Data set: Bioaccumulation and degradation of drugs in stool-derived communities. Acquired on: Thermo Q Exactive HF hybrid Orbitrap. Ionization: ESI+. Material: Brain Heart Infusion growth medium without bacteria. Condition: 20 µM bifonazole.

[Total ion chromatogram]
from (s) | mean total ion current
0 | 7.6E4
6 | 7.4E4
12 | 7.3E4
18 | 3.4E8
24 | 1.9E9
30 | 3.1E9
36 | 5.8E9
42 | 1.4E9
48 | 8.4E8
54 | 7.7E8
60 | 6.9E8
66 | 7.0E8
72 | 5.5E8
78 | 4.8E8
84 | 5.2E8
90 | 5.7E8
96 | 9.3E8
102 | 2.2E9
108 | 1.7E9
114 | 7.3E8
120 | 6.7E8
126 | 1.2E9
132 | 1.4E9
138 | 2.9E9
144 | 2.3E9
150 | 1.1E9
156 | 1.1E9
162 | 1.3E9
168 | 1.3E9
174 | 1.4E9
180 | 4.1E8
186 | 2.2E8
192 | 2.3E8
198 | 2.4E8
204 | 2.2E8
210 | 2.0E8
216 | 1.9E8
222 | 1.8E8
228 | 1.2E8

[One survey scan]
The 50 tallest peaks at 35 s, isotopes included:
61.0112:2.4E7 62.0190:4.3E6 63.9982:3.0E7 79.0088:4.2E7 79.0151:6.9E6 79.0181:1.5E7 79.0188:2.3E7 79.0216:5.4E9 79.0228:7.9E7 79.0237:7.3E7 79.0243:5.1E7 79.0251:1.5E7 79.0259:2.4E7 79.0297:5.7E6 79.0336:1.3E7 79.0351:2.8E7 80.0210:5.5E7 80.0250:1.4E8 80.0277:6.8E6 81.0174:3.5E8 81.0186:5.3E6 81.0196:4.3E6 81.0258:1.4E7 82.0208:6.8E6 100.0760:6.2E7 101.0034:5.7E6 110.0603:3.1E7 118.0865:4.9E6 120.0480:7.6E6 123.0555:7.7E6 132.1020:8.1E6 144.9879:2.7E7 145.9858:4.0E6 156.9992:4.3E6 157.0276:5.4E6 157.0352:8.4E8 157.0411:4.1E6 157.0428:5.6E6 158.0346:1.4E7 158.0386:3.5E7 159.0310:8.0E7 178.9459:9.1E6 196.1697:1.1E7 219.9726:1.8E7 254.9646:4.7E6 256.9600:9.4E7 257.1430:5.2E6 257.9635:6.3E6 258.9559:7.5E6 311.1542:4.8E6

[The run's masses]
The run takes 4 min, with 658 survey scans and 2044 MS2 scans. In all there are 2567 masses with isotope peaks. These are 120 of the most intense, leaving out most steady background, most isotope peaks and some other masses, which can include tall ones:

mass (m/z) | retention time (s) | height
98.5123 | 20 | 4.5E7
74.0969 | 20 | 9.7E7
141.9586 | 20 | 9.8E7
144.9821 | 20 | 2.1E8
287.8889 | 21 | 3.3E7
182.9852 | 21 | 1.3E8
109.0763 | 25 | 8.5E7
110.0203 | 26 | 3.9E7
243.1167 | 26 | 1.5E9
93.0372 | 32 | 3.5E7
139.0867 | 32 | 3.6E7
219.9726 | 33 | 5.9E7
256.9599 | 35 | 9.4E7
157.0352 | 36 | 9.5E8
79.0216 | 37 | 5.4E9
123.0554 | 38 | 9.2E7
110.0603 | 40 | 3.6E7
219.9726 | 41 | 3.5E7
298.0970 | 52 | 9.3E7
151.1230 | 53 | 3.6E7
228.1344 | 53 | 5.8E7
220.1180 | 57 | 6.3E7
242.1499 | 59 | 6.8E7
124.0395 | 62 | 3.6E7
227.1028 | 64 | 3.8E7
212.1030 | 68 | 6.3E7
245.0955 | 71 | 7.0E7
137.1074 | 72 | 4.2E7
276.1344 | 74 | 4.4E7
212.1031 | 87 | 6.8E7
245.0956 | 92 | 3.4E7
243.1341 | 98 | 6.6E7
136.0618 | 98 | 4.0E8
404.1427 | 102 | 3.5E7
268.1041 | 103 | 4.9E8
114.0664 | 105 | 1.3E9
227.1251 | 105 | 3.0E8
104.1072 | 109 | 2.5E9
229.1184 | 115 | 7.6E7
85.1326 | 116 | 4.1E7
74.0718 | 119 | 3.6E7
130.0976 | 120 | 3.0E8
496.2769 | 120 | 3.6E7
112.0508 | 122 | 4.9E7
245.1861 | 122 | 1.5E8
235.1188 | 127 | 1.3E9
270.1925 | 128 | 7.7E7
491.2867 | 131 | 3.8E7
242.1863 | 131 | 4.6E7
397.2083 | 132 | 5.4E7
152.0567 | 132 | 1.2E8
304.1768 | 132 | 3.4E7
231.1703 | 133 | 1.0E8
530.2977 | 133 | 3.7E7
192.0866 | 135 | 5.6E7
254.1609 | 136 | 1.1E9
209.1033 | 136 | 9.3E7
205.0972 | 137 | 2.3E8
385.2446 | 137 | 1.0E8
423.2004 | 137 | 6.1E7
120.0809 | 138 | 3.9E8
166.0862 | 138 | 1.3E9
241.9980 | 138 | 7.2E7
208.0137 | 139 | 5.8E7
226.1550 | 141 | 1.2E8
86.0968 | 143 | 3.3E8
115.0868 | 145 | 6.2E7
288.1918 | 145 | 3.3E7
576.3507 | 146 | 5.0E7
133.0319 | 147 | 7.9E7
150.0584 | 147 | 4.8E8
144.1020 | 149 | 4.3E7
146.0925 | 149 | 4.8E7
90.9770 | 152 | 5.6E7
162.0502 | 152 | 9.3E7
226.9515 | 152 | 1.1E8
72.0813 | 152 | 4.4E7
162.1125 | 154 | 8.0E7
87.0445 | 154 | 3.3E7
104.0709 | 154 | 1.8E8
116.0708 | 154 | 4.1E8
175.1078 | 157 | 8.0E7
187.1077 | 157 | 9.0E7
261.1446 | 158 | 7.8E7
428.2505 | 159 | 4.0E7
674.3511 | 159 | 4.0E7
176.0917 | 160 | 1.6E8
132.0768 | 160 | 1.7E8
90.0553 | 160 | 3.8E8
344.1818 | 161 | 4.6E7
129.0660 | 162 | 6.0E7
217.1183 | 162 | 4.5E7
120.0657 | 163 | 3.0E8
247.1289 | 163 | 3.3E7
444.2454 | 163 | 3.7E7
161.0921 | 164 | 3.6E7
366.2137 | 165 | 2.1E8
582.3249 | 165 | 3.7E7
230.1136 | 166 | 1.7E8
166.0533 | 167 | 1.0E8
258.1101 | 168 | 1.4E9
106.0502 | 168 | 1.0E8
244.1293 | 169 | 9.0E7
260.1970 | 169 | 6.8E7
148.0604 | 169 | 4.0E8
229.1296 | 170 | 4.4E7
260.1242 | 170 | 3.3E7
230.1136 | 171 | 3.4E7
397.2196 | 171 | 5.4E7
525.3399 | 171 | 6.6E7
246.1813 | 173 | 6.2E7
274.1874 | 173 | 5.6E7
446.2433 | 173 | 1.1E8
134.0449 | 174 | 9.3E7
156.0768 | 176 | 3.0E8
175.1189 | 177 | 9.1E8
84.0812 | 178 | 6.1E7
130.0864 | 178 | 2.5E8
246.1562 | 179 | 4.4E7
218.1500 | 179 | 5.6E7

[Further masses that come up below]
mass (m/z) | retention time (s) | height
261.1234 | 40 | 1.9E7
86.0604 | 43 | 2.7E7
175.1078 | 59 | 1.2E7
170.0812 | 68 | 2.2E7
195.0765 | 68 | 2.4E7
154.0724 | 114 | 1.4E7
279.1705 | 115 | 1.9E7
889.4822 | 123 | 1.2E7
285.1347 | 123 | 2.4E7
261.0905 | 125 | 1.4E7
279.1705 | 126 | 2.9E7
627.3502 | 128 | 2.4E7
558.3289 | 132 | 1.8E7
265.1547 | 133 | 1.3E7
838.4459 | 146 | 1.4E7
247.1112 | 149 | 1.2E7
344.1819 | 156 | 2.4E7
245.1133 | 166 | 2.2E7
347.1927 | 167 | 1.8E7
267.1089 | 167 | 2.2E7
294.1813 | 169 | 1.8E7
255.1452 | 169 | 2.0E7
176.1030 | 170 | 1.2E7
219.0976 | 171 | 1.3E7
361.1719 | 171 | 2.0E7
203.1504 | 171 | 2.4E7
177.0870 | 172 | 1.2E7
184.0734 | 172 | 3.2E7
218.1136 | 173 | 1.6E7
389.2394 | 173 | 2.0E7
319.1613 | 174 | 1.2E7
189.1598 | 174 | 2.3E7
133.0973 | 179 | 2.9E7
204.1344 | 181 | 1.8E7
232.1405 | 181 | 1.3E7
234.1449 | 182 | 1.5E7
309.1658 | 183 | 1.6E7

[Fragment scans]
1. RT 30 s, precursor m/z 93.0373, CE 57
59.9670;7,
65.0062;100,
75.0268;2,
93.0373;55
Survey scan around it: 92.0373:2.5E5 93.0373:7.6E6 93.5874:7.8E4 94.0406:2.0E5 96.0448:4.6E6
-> Tentatively 1-methylsulfinylethane, CCS(C)=O (C3H8OS, [M+H]+).
Peak formulas, by exact mass:
- 65.0062: CH5OS+ loss of C2H4
- 93.0373: precursor
Ranked candidates for C3H8OS [M+H]+:
- 1-methylsulfinylethane, CCS(C)=O: 0.51
- none of these: 0.49

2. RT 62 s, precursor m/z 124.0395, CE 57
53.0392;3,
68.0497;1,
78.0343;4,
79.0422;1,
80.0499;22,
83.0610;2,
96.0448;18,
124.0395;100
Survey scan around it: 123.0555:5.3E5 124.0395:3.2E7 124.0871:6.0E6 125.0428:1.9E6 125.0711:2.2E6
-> Putatively nicotinic acid (C6H5NO2, [M+H]+): c1(C(=O)O)cccnc1 The spectrum does not separate it from Isonicotinic acid (O=C(O)c1ccncc1). Belongs to Pyridines and derivatives.
Peak formulas, by exact mass:
- 53.0392: C4H5+ loss of C2HNO2
- 68.0497: C4H6N+ loss of C2O2
- 78.0343: C5H4N+ loss of CH2O2
- 80.0499: C5H6N+ loss of CO2
- 96.0448: C5H6NO+ loss of CO
- 124.0395: precursor

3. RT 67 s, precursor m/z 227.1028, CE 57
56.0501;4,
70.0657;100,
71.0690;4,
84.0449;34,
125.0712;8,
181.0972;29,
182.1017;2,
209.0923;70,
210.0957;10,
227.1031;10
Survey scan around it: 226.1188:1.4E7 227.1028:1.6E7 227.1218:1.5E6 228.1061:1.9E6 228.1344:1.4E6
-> Tentatively Cyclo(Pro-Glu), O=C(O)CCC1NC(=O)C2CCCN2C1=O or a related isomer (C10H14N2O4, [M+H]+). Likely class: Carboxylic acids and derivatives.
Peak formulas, by exact mass:
- 70.0657: C4H8N+ loss of C6H7NO4
- 84.0449: C4H6NO+ loss of C6H9NO3
- 125.0712: C6H9N2O+ loss of C4H6O3
- 181.0972: C9H13N2O2+ loss of CH2O2
- 209.0923: C10H13N2O3+ loss of H2O
- 227.1031: precursor

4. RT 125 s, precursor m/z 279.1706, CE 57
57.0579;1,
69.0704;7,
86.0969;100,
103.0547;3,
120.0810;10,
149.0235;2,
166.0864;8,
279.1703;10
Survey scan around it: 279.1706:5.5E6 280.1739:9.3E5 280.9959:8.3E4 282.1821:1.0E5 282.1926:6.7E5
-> Tentatively H-Leu-Phe-OH, CC(C)CC(N)C(=O)NC(Cc1ccccc1)C(=O)O or a related isomer (C15H22N2O3, [M+H]+). Likely class: Carboxylic acids and derivatives.
Peak formulas, by exact mass:
- 69.0704: C5H9+
- 86.0969: C5H12N+ loss of C10H11NO3
- 120.0810: C8H10N+ loss of C7H13NO3
- 166.0864: C9H12NO2+ loss of C6H11NO
- 279.1703: precursor

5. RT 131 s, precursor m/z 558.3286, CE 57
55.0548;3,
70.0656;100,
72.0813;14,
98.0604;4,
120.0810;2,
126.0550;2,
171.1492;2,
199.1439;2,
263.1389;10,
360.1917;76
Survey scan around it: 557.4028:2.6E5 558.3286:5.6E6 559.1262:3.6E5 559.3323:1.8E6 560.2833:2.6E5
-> Likely CC(C)C(N)C(=O)NC(C(=O)N1CCCC1C(=O)N1CCCC1C(=O)NC(Cc1ccccc1)C(=O)O)C(C)C or a close isomer (C29H43N5O6, [M+H]+). Likely class: Polypeptides.
Peak formulas, by exact mass:
- 70.0656: C4H8N+
- 72.0813: C4H10N+
- 263.1389: C14H19N2O3+
- 360.1917: C19H26N3O4+ loss of C10H18N2O2

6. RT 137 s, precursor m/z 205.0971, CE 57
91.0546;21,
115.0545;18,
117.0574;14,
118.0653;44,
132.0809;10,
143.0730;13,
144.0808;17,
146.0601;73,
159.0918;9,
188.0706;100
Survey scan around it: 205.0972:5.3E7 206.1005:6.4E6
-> Neutral formula C11H12N2O2 ([M+H]+); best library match Tryptophan, SMILES C(=O)(O)C(N)Cc1c[nH]c2ccccc12.
Peak formulas, by exact mass:
- 91.0546: C7H7+ loss of C4H6N2O2
- 115.0545: C9H7+ loss of C2H6N2O2
- 117.0574: C8H7N+•
- 118.0653: C8H8N+ from *c1c[nH]c2ccccc12
- 132.0809: C9H10N+ from *Cc1c[nH]c2ccccc12
- 143.0730: C10H9N+•
- 144.0808: C10H10N+ loss of CH3NO2
- 146.0601: C9H8NO+ loss of C2H5NO
- 159.0918: C10H11N2+ tryptophan immonium
- 188.0706: C11H10NO2+ loss of NH3

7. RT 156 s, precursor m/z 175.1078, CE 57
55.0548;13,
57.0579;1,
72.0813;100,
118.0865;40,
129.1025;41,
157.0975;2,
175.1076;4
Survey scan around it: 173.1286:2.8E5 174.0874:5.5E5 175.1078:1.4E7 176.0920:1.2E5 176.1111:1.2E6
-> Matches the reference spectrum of Gly-Val. Formula C7H14N2O3, ion [M+H]+, structure CC(C)C(N=C(O)CN)C(=O)O.
Peak formulas, by exact mass:
- 55.0548: C4H7+ loss of C3H8N2O3
- 72.0813: C4H10N+ valine immonium
- 118.0865: C5H12NO2+ loss of C2H3NO
- 129.1025: C6H13N2O+ loss of CH2O2
- 175.1076: precursor

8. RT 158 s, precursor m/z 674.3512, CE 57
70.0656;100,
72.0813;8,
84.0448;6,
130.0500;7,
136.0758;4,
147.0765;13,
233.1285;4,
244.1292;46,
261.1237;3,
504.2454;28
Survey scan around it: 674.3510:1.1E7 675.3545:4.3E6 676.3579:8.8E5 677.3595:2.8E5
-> Tentatively CC(N)C(=O)NC(C(=O)N1CCCC1C(=O)NC(Cc1ccc(O)cc1)C(=O)N1CCCC1C(=O)NC(CCC(N)=O)C(=O)O)C(C)C or a related isomer (C32H47N7O9, [M+H]+). Likely class: Carboxylic acids and derivatives.
Peak formulas, by exact mass:
- 70.0656: C4H8N+
- 72.0813: C4H10N+
- 84.0448: C4H6NO+
- 130.0500: C5H8NO3+
- 147.0765: C5H11N2O3+
- 233.1285: C13H17N2O2+
- 244.1292: C10H18N3O4+
- 504.2454: C24H34N5O7+ loss of C8H14N2O2

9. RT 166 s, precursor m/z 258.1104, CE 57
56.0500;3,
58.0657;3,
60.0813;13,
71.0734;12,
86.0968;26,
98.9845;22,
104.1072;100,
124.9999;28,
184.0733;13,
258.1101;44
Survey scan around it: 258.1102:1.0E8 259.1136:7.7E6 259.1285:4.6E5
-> Neutral formula C8H20NO6P ([M+H]+); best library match Glycero-3-phosphocholine, SMILES C[N+](C)(C)CCOP(=O)([O-])OCC(O)CO. Belongs to Lipids and lipid-like molecules / Glycerophospholipids.
Peak formulas, by exact mass:
- 56.0500: C3H6N+
- 58.0657: C3H8N+
- 60.0813: C3H10N+ loss of C5H11O6P
- 86.0968: C5H12N+ loss of C3H9O6P
- 98.9845: H4O4P+ loss of C8H17NO2
- 104.1072: C5H14NO+ loss of C3H7O5P
- 124.9999: C2H6O4P+ loss of C6H15NO2
- 184.0733: C5H15NO4P+ loss of C3H6O2
- 258.1101: precursor

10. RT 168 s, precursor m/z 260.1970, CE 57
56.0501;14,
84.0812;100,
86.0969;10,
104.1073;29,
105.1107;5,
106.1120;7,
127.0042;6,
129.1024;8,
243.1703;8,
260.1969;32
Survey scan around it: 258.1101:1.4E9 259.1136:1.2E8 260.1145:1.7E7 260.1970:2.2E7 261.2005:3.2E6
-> Formula C12H25N3O3, ion [M+H]+. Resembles H-Lys-Leu-OH (CC(C)CC(NC(=O)C(N)CCCCN)C(=O)O) but not peak for peak; possibly an isomer. Belongs to Organic acids and derivatives / Carboxylic acids and derivatives.
Peak formulas, by exact mass:
- 56.0501: C3H6N+
- 84.0812: C5H10N+ loss of C7H16N2O3
- 86.0969: C5H12N+ loss of C7H14N2O3
- 129.1024: C6H13N2O+ loss of C6H13NO2
- 243.1703: C12H23N2O3+ loss of NH3
- 260.1969: precursor

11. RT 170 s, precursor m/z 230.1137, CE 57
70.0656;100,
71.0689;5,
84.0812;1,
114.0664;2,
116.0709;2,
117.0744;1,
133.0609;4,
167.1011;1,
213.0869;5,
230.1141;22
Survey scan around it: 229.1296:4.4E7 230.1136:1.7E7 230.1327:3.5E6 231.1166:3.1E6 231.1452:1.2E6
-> Tentatively prolylasparagine, NC(=O)CC(NC(=O)C1CCCN1)C(=O)O or a related isomer (C9H15N3O4, [M+H]+).
Peak formulas, by exact mass:
- 70.0656: C4H8N+ loss of C5H8N2O4
- 133.0609: C4H9N2O3+ loss of C5H7NO
- 213.0869: C9H13N2O4+ loss of NH3
- 230.1141: precursor

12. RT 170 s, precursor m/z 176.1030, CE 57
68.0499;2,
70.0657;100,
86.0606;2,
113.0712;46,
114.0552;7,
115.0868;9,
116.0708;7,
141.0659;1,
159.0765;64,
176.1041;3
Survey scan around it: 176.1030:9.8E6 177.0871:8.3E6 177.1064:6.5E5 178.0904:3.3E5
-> Neutral formula C6H13N3O3 ([M+H]+); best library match Citrulline, SMILES NC(=O)NCCCC(N)C(=O)O. Class: Organic acids and derivatives / Carboxylic acids and derivatives.
Peak formulas, by exact mass:
- 70.0657: C4H8N+ loss of C2H6N2O3
- 113.0712: C5H9N2O+ loss of CH5NO2
- 114.0552: C5H8NO2+ loss of CH6N2O
- 115.0868: C5H11N2O+ loss of CH3NO2
- 116.0708: C5H10NO2+ from *CCCC(N)C(=O)O
- 159.0765: C6H11N2O3+ loss of NH3
- 176.1041: precursor

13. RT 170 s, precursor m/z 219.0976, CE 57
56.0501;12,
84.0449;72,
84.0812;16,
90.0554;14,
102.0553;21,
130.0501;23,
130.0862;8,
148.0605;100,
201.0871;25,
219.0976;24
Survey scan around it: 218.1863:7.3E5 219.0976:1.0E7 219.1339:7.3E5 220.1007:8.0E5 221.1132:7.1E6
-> Likely Alanine glutamate, CC(N)C(=O)NC(CCC(=O)O)C(=O)O or a close isomer (C8H14N2O5, [M+H]+). Likely class: Carboxylic acids and derivatives.
Peak formulas, by exact mass:
- 56.0501: C3H6N+ loss of C5H9NO5
- 84.0449: C4H6NO+ loss of C4H9NO4
- 84.0812: C5H10N+ loss of C3H5NO5
- 90.0554: C3H8NO2+ loss of C5H7NO3
- 102.0553: C4H8NO2+ loss of C4H7NO3
- 130.0501: C5H8NO3+ loss of C3H7NO2
- 130.0862: C6H12NO2+ loss of C2H3NO3
- 148.0605: C5H10NO4+ loss of C3H5NO
- 201.0871: C8H13N2O4+ loss of H2O
- 219.0976: precursor

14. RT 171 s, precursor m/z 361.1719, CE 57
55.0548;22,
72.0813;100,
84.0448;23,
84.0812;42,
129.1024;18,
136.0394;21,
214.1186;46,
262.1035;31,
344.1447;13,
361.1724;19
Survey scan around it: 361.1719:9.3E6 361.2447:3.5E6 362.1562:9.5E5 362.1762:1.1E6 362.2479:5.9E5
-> Tentatively Val-Asn-Glu, CC(C)C(N)C(=O)NC(CC(N)=O)C(=O)NC(CCC(=O)O)C(=O)O or a related isomer (C14H24N4O7, [M+H]+).
Peak formulas, by exact mass:
- 55.0548: C4H7+
- 72.0813: C4H10N+
- 84.0448: C4H6NO+
- 84.0812: C5H10N+
- 129.1024: C6H13N2O+
- 136.0394: C7H6NO2+
- 214.1186: C9H16N3O3+ loss of C5H9NO4
- 262.1035: C9H16N3O6+ loss of C5H9NO
- 361.1724: precursor

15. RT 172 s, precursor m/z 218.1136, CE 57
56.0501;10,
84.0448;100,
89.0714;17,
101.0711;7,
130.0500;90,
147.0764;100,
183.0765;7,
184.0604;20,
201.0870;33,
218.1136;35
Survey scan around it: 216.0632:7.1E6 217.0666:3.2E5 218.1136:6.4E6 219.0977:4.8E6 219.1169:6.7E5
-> Tentatively Alanyl-l-glutamine, CC(N)C(=O)NC(CCC(N)=O)C(=O)O or a related isomer (C8H15N3O4, [M+H]+). Likely class: Carboxylic acids and derivatives.
Peak formulas, by exact mass:
- 56.0501: C3H6N+ loss of C5H10N2O4
- 84.0448: C4H6NO+ loss of C4H10N2O3
- 89.0714: C3H9N2O+ loss of C5H7NO3
- 101.0711: C4H9N2O+ loss of C4H7NO3
- 130.0500: C5H8NO3+ loss of C3H8N2O
- 147.0764: C5H11N2O3+ loss of C3H5NO
- 183.0765: C8H11N2O3+ loss of H2O + NH3
- 201.0870: C8H13N2O4+ loss of NH3
- 218.1136: precursor

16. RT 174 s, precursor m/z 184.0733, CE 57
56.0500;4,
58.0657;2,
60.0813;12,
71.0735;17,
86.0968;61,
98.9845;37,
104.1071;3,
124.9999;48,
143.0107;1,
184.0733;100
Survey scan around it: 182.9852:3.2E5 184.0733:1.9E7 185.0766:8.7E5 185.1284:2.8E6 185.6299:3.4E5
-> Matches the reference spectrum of Phosphocholine. Formula C5H15NO4P, ion [M]+, structure C[N+](C)(C)CCOP(=O)(O)O.
Peak formulas, by exact mass:
- 56.0500: C3H6N+
- 58.0657: C3H8N+ dimethyliminium
- 60.0813: C3H10N+ protonated trimethylamine
- 86.0968: C5H12N+ loss of H3PO4
- 98.9845: H4O4P+ loss of C5H11N
- 104.1071: C5H14NO+ choline
- 124.9999: C2H6O4P+ loss of C3H9N
- 184.0733: precursor

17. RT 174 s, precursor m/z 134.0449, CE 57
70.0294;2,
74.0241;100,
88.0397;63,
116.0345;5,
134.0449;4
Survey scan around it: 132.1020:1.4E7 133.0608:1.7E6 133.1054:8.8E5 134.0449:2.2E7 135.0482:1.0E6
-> [M+H]+ of C4H7NO4: Aspartic acid, NC(CC(=O)O)C(=O)O. Likely class: Carboxylic acids and derivatives.
Peak formulas, by exact mass:
- 74.0241: C2H4NO2+ loss of C2H4O2
- 88.0397: C3H6NO2+ loss of CH2O2
- 116.0345: C4H6NO3+ loss of H2O
- 134.0449: precursor
Ranked candidates for C4H7NO4 [M+H]+:
- Aspartic acid, NC(CC(=O)O)C(=O)O: 0.97
- none of these: 0.03

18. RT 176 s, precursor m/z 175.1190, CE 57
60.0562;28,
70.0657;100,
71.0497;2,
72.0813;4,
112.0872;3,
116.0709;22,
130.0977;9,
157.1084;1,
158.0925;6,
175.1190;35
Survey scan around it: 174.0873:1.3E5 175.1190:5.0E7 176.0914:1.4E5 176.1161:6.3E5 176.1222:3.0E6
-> Level 2: Arginine | C6H14N4O2 | [M+H]+ | N=C(N)NCCCC(N)C(=O)O.
Peak formulas, by exact mass:
- 70.0657: C4H8N+ loss of C2H7N3O2
- 71.0497: C4H7O+ loss of C2H8N4O
- 72.0813: C4H10N+ loss of C2H5N3O2
- 112.0872: C5H10N3+ loss of CH5NO2
- 116.0709: C5H10NO2+ from *CCCC(N)C(=O)O
- 130.0977: C5H12N3O+ loss of CH3NO
- 158.0925: C6H12N3O2+ loss of NH3
- 175.1190: precursor

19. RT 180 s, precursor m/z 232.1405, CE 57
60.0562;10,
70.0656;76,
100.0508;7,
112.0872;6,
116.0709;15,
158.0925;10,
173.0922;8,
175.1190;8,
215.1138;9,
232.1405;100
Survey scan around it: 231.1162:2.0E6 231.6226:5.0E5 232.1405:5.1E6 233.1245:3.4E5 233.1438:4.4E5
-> Tentatively Gly-Arg, N=C(N)NCCCC(NC(=O)CN)C(=O)O or a related isomer (C8H17N5O3, [M+H]+). Likely class: Carboxylic acids and derivatives.
Peak formulas, by exact mass:
- 70.0656: C4H8N+ loss of C4H10N4O3
- 100.0508: C3H6N3O+ loss of C5H12N2O2
- 112.0872: C5H10N3+ loss of C3H8N2O3
- 116.0709: C5H10NO2+ loss of C3H8N4O
- 158.0925: C6H12N3O2+ loss of C2H6N2O
- 173.0922: C7H13N2O3+ loss of CH5N3
- 175.1190: C6H15N4O2+ loss of C2H3NO
- 215.1138: C8H15N4O3+ loss of NH3
- 232.1405: precursor

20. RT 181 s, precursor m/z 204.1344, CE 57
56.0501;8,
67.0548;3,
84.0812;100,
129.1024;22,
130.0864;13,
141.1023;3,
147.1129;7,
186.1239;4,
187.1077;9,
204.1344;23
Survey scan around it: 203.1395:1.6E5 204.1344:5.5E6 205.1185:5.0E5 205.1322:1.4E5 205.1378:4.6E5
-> Tentatively GK dipeptide, NCCCCC(NC(=O)CN)C(=O)O or a related isomer (C8H17N3O3, [M+H]+). Likely class: Carboxylic acids and derivatives.
Peak formulas, by exact mass:
- 56.0501: C3H6N+ loss of C5H12N2O3
- 84.0812: C5H10N+ loss of C3H8N2O3
- 129.1024: C6H13N2O+ loss of C2H5NO2
- 130.0864: C6H12NO2+ loss of C2H6N2O
- 147.1129: C6H15N2O2+ loss of C2H3NO
- 187.1077: C8H15N2O3+ loss of NH3
- 204.1344: precursor

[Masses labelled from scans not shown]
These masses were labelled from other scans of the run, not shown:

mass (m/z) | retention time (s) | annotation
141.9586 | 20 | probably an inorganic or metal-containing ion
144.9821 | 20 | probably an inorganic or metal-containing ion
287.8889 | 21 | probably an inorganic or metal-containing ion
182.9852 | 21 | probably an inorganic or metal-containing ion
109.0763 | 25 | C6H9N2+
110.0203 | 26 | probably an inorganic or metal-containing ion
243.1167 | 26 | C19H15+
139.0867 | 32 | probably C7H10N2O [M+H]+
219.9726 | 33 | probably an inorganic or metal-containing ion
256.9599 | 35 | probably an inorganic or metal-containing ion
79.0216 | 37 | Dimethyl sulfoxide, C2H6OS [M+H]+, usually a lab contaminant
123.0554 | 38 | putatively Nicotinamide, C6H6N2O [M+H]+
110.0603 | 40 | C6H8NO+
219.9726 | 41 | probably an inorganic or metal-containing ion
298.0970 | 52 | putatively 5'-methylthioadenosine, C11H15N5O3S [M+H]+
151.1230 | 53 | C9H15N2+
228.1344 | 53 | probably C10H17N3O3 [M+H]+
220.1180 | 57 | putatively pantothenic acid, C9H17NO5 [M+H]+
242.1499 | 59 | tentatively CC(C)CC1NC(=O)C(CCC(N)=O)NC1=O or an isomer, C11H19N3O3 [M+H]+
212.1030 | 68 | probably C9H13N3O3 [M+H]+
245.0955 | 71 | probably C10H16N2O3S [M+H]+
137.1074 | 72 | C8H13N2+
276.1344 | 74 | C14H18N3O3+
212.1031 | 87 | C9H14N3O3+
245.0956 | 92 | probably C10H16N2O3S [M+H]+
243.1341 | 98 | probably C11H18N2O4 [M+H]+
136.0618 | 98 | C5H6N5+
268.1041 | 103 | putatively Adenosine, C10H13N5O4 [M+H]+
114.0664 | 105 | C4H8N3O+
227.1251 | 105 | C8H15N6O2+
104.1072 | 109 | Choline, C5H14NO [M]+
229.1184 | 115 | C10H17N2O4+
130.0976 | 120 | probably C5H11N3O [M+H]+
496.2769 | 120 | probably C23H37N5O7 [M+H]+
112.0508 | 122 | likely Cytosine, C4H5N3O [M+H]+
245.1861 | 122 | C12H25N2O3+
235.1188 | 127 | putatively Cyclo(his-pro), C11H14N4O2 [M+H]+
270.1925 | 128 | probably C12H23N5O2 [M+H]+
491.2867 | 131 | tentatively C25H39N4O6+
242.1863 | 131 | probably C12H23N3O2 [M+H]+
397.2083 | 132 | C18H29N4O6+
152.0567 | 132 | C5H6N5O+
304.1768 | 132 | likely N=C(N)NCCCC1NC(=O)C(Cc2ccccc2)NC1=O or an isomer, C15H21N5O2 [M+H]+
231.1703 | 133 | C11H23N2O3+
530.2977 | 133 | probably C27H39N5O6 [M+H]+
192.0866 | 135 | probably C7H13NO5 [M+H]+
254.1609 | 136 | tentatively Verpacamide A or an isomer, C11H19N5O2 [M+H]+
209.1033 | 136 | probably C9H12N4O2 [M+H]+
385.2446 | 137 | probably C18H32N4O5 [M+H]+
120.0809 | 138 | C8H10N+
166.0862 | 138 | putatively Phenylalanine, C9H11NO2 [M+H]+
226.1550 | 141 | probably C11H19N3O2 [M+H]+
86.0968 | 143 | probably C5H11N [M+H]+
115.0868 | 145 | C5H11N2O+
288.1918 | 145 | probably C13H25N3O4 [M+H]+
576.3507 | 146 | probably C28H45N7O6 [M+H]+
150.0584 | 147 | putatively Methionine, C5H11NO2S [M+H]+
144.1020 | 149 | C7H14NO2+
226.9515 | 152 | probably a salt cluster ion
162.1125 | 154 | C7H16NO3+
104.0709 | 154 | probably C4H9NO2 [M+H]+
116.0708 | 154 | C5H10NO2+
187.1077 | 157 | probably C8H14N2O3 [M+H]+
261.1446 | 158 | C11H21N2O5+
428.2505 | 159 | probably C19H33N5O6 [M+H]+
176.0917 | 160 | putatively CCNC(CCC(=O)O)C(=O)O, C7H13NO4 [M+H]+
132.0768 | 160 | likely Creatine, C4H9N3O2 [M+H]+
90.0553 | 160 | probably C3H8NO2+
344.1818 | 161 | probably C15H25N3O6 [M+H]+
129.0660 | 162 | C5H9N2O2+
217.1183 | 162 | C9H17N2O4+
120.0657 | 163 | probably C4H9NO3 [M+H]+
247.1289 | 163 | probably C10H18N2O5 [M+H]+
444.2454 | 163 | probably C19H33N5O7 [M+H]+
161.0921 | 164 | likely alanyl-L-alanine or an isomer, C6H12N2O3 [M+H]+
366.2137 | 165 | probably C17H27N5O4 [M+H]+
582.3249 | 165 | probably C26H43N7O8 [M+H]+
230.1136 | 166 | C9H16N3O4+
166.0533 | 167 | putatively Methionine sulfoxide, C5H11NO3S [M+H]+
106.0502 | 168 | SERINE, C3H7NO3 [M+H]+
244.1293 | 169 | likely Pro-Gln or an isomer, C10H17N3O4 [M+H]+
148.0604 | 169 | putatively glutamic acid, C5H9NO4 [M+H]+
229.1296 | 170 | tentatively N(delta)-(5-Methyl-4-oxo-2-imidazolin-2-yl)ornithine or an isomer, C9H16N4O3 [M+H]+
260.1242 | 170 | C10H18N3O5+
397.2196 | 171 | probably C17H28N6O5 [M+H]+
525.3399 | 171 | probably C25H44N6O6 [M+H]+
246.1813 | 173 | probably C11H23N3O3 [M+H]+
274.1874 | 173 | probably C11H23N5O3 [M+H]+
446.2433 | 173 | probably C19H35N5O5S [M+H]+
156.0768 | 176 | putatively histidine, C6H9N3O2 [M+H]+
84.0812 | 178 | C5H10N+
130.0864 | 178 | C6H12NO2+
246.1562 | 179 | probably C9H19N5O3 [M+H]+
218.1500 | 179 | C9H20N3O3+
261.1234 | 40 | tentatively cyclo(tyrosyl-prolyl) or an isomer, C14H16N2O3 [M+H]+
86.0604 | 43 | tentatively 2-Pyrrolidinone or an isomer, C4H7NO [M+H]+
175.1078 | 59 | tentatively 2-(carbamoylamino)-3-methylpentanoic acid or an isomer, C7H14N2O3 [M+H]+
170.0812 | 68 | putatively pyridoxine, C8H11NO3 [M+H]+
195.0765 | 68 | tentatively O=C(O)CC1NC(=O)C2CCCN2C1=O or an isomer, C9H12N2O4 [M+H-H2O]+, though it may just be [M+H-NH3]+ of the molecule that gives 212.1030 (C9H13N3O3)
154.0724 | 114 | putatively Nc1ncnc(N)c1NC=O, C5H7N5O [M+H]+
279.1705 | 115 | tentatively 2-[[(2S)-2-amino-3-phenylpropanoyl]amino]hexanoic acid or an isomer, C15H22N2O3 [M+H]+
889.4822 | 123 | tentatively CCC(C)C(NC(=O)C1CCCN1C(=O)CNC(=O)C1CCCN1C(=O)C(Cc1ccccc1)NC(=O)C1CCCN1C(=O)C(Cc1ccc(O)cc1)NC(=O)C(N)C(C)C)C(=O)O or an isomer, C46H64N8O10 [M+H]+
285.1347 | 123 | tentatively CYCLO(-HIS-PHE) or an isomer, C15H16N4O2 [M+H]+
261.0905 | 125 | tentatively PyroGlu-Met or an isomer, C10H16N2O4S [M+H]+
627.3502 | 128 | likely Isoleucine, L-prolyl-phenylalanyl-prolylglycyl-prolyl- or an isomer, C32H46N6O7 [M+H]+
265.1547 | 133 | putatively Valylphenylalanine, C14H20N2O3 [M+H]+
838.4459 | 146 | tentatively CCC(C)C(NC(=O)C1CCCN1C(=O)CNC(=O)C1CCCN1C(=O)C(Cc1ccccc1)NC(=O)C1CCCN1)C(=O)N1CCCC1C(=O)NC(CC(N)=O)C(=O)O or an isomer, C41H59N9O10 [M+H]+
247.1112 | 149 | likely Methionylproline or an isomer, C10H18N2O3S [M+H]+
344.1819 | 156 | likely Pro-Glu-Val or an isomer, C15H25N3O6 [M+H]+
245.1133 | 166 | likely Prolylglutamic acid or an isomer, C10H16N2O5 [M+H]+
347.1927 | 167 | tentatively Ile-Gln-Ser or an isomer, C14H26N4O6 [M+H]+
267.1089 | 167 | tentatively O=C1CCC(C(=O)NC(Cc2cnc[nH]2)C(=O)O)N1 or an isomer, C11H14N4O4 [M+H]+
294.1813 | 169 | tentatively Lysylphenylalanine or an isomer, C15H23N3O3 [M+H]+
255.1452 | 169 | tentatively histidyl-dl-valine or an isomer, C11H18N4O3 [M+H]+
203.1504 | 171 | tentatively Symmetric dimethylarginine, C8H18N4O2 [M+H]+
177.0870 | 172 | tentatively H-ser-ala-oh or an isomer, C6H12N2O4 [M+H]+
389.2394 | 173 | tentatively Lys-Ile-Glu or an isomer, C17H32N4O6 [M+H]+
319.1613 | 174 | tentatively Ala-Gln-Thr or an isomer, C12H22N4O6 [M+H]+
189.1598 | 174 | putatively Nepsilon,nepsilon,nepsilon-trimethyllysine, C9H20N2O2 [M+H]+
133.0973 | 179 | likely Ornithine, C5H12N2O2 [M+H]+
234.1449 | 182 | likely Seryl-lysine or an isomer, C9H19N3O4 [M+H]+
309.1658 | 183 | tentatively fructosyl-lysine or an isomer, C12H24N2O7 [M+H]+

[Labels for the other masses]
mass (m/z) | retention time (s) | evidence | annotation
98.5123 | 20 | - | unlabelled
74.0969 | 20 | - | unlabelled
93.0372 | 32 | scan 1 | tentatively 1-methylsulfinylethane, C3H8OS [M+H]+
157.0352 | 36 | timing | probably [2M+H]+ of the molecule that gives 79.0216 (Dimethyl sulfoxide), usually a lab contaminant
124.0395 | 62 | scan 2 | putatively nicotinic acid or an isomer, C6H5NO2 [M+H]+
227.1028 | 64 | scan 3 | tentatively Cyclo(Pro-Glu) or an isomer, C10H14N2O4 [M+H]+
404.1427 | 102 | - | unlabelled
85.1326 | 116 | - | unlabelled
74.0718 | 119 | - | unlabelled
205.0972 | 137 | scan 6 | putatively Tryptophan, C11H12N2O2 [M+H]+
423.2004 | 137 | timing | probably [M+K]+ of the molecule that gives 385.2446 (C18H32N4O5)
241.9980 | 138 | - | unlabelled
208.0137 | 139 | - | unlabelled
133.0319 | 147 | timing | probably [M+H-NH3]+ of the molecule that gives 150.0584 (putatively Methionine)
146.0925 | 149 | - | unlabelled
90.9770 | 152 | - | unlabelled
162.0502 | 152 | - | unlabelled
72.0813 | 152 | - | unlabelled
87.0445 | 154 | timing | probably [M+H-NH3]+ of the molecule that gives 104.0709 (C4H9NO2)
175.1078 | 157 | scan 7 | putatively Gly-Val, C7H14N2O3 [M+H]+
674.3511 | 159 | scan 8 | tentatively CC(N)C(=O)NC(C(=O)N1CCCC1C(=O)NC(Cc1ccc(O)cc1)C(=O)N1CCCC1C(=O)NC(CCC(N)=O)C(=O)O)C(C)C or an isomer, C32H47N7O9 [M+H]+
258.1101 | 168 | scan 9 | putatively Glycero-3-phosphocholine, C8H20NO6P [M+H]+
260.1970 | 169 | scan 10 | tentatively H-Lys-Leu-OH or an isomer, C12H25N3O3 [M+H]+
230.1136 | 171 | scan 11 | tentatively prolylasparagine or an isomer, C9H15N3O4 [M+H]+
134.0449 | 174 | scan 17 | Aspartic acid, C4H7NO4 [M+H]+
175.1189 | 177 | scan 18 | putatively Arginine, C6H14N4O2 [M+H]+
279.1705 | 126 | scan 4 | tentatively H-Leu-Phe-OH or an isomer, C15H22N2O3 [M+H]+
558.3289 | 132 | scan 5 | likely CC(C)C(N)C(=O)NC(C(=O)N1CCCC1C(=O)N1CCCC1C(=O)NC(Cc1ccccc1)C(=O)O)C(C)C or an isomer, C29H43N5O6 [M+H]+
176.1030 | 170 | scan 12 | putatively Citrulline, C6H13N3O3 [M+H]+
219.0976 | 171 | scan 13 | likely Alanine glutamate or an isomer, C8H14N2O5 [M+H]+
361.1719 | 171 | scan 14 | tentatively Val-Asn-Glu or an isomer, C14H24N4O7 [M+H]+
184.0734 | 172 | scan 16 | putatively Phosphocholine, C5H15NO4P [M]+
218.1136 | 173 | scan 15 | tentatively Alanyl-l-glutamine or an isomer, C8H15N3O4 [M+H]+
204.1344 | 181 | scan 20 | tentatively GK dipeptide or an isomer, C8H17N3O3 [M+H]+
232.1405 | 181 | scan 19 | tentatively Gly-Arg or an isomer, C8H17N5O3 [M+H]+

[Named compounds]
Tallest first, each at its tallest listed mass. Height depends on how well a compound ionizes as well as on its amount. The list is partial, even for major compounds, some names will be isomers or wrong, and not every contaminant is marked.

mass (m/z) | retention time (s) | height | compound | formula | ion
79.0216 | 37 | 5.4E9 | Dimethyl sulfoxide, usually a lab contaminant | C2H6OS | [M+H]+
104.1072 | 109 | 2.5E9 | Choline | C5H14NO | [M]+
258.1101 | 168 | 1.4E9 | putatively Glycero-3-phosphocholine | C8H20NO6P | [M+H]+
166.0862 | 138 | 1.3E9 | putatively Phenylalanine | C9H11NO2 | [M+H]+
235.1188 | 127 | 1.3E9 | putatively Cyclo(his-pro) | C11H14N4O2 | [M+H]+
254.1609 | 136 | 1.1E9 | tentatively Verpacamide A or an isomer | C11H19N5O2 | [M+H]+
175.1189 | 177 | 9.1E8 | putatively Arginine | C6H14N4O2 | [M+H]+
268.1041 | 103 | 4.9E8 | putatively Adenosine | C10H13N5O4 | [M+H]+
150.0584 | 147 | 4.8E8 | putatively Methionine | C5H11NO2S | [M+H]+
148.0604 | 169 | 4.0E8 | putatively glutamic acid | C5H9NO4 | [M+H]+
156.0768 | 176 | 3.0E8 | putatively histidine | C6H9N3O2 | [M+H]+
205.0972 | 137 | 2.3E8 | putatively Tryptophan | C11H12N2O2 | [M+H]+
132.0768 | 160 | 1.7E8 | likely Creatine | C4H9N3O2 | [M+H]+
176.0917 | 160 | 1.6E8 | putatively CCNC(CCC(=O)O)C(=O)O | C7H13NO4 | [M+H]+
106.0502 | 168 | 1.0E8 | SERINE | C3H7NO3 | [M+H]+
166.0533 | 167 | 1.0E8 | putatively Methionine sulfoxide | C5H11NO3S | [M+H]+
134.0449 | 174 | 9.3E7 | Aspartic acid | C4H7NO4 | [M+H]+
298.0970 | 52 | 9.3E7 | putatively 5'-methylthioadenosine | C11H15N5O3S | [M+H]+
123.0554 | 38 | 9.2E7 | putatively Nicotinamide | C6H6N2O | [M+H]+
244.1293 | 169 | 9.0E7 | likely Pro-Gln or an isomer | C10H17N3O4 | [M+H]+
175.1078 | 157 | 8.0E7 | putatively Gly-Val | C7H14N2O3 | [M+H]+
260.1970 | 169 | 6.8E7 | tentatively H-Lys-Leu-OH or an isomer | C12H25N3O3 | [M+H]+
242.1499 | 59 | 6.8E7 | tentatively CC(C)CC1NC(=O)C(CCC(N)=O)NC1=O or an isomer | C11H19N3O3 | [M+H]+
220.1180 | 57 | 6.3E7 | putatively pantothenic acid | C9H17NO5 | [M+H]+
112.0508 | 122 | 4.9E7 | likely Cytosine | C4H5N3O | [M+H]+
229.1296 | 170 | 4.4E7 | tentatively N(delta)-(5-Methyl-4-oxo-2-imidazolin-2-yl)ornithine or an isomer | C9H16N4O3 | [M+H]+
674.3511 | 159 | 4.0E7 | tentatively CC(N)C(=O)NC(C(=O)N1CCCC1C(=O)NC(Cc1ccc(O)cc1)C(=O)N1CCCC1C(=O)NC(CCC(N)=O)C(=O)O)C(C)C or an isomer | C32H47N7O9 | [M+H]+
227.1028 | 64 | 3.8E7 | tentatively Cyclo(Pro-Glu) or an isomer | C10H14N2O4 | [M+H]+
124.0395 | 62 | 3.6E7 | putatively nicotinic acid or an isomer | C6H5NO2 | [M+H]+
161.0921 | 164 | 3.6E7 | likely alanyl-L-alanine or an isomer | C6H12N2O3 | [M+H]+
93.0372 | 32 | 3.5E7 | tentatively 1-methylsulfinylethane | C3H8OS | [M+H]+
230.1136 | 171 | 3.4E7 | tentatively prolylasparagine or an isomer | C9H15N3O4 | [M+H]+
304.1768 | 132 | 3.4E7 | likely N=C(N)NCCCC1NC(=O)C(Cc2ccccc2)NC1=O or an isomer | C15H21N5O2 | [M+H]+
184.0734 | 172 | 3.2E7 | putatively Phosphocholine | C5H15NO4P | [M]+
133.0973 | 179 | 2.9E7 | likely Ornithine | C5H12N2O2 | [M+H]+
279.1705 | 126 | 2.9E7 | tentatively H-Leu-Phe-OH or an isomer | C15H22N2O3 | [M+H]+
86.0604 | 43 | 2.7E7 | tentatively 2-Pyrrolidinone or an isomer | C4H7NO | [M+H]+
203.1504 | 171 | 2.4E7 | tentatively Symmetric dimethylarginine | C8H18N4O2 | [M+H]+
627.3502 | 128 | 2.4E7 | likely Isoleucine, L-prolyl-phenylalanyl-prolylglycyl-prolyl- or an isomer | C32H46N6O7 | [M+H]+
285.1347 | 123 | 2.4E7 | tentatively CYCLO(-HIS-PHE) or an isomer | C15H16N4O2 | [M+H]+
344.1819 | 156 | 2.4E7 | likely Pro-Glu-Val or an isomer | C15H25N3O6 | [M+H]+
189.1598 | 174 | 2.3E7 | putatively Nepsilon,nepsilon,nepsilon-trimethyllysine | C9H20N2O2 | [M+H]+
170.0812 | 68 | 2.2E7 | putatively pyridoxine | C8H11NO3 | [M+H]+
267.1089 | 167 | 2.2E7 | tentatively O=C1CCC(C(=O)NC(Cc2cnc[nH]2)C(=O)O)N1 or an isomer | C11H14N4O4 | [M+H]+
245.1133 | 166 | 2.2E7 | likely Prolylglutamic acid or an isomer | C10H16N2O5 | [M+H]+
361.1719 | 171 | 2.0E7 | tentatively Val-Asn-Glu or an isomer | C14H24N4O7 | [M+H]+
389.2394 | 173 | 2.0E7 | tentatively Lys-Ile-Glu or an isomer | C17H32N4O6 | [M+H]+
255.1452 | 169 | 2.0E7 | tentatively histidyl-dl-valine or an isomer | C11H18N4O3 | [M+H]+
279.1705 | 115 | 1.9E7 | tentatively 2-[[(2S)-2-amino-3-phenylpropanoyl]amino]hexanoic acid or an isomer | C15H22N2O3 | [M+H]+
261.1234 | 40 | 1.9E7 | tentatively cyclo(tyrosyl-prolyl) or an isomer | C14H16N2O3 | [M+H]+
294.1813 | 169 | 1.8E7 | tentatively Lysylphenylalanine or an isomer | C15H23N3O3 | [M+H]+
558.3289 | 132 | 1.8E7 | likely CC(C)C(N)C(=O)NC(C(=O)N1CCCC1C(=O)N1CCCC1C(=O)NC(Cc1ccccc1)C(=O)O)C(C)C or an isomer | C29H43N5O6 | [M+H]+
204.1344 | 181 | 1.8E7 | tentatively GK dipeptide or an isomer | C8H17N3O3 | [M+H]+
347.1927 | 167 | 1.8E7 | tentatively Ile-Gln-Ser or an isomer | C14H26N4O6 | [M+H]+
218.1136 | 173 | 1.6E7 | tentatively Alanyl-l-glutamine or an isomer | C8H15N3O4 | [M+H]+
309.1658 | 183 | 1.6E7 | tentatively fructosyl-lysine or an isomer | C12H24N2O7 | [M+H]+
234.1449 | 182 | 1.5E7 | likely Seryl-lysine or an isomer | C9H19N3O4 | [M+H]+
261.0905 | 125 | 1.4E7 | tentatively PyroGlu-Met or an isomer | C10H16N2O4S | [M+H]+
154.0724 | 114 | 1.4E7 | putatively Nc1ncnc(N)c1NC=O | C5H7N5O | [M+H]+
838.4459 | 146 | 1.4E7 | tentatively CCC(C)C(NC(=O)C1CCCN1C(=O)CNC(=O)C1CCCN1C(=O)C(Cc1ccccc1)NC(=O)C1CCCN1)C(=O)N1CCCC1C(=O)NC(CC(N)=O)C(=O)O or an isomer | C41H59N9O10 | [M+H]+
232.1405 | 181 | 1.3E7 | tentatively Gly-Arg or an isomer | C8H17N5O3 | [M+H]+
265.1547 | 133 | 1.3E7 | putatively Valylphenylalanine | C14H20N2O3 | [M+H]+
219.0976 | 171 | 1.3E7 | likely Alanine glutamate or an isomer | C8H14N2O5 | [M+H]+
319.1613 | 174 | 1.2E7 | tentatively Ala-Gln-Thr or an isomer | C12H22N4O6 | [M+H]+
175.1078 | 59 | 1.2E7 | tentatively 2-(carbamoylamino)-3-methylpentanoic acid or an isomer | C7H14N2O3 | [M+H]+
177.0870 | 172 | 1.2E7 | tentatively H-ser-ala-oh or an isomer | C6H12N2O4 | [M+H]+
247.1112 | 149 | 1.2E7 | likely Methionylproline or an isomer | C10H18N2O3S | [M+H]+
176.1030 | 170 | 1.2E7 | putatively Citrulline | C6H13N3O3 | [M+H]+
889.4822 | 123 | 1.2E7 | tentatively CCC(C)C(NC(=O)C1CCCN1C(=O)CNC(=O)C1CCCN1C(=O)C(Cc1ccccc1)NC(=O)C1CCCN1C(=O)C(Cc1ccc(O)cc1)NC(=O)C(N)C(C)C)C(=O)O or an isomer | C46H64N8O10 | [M+H]+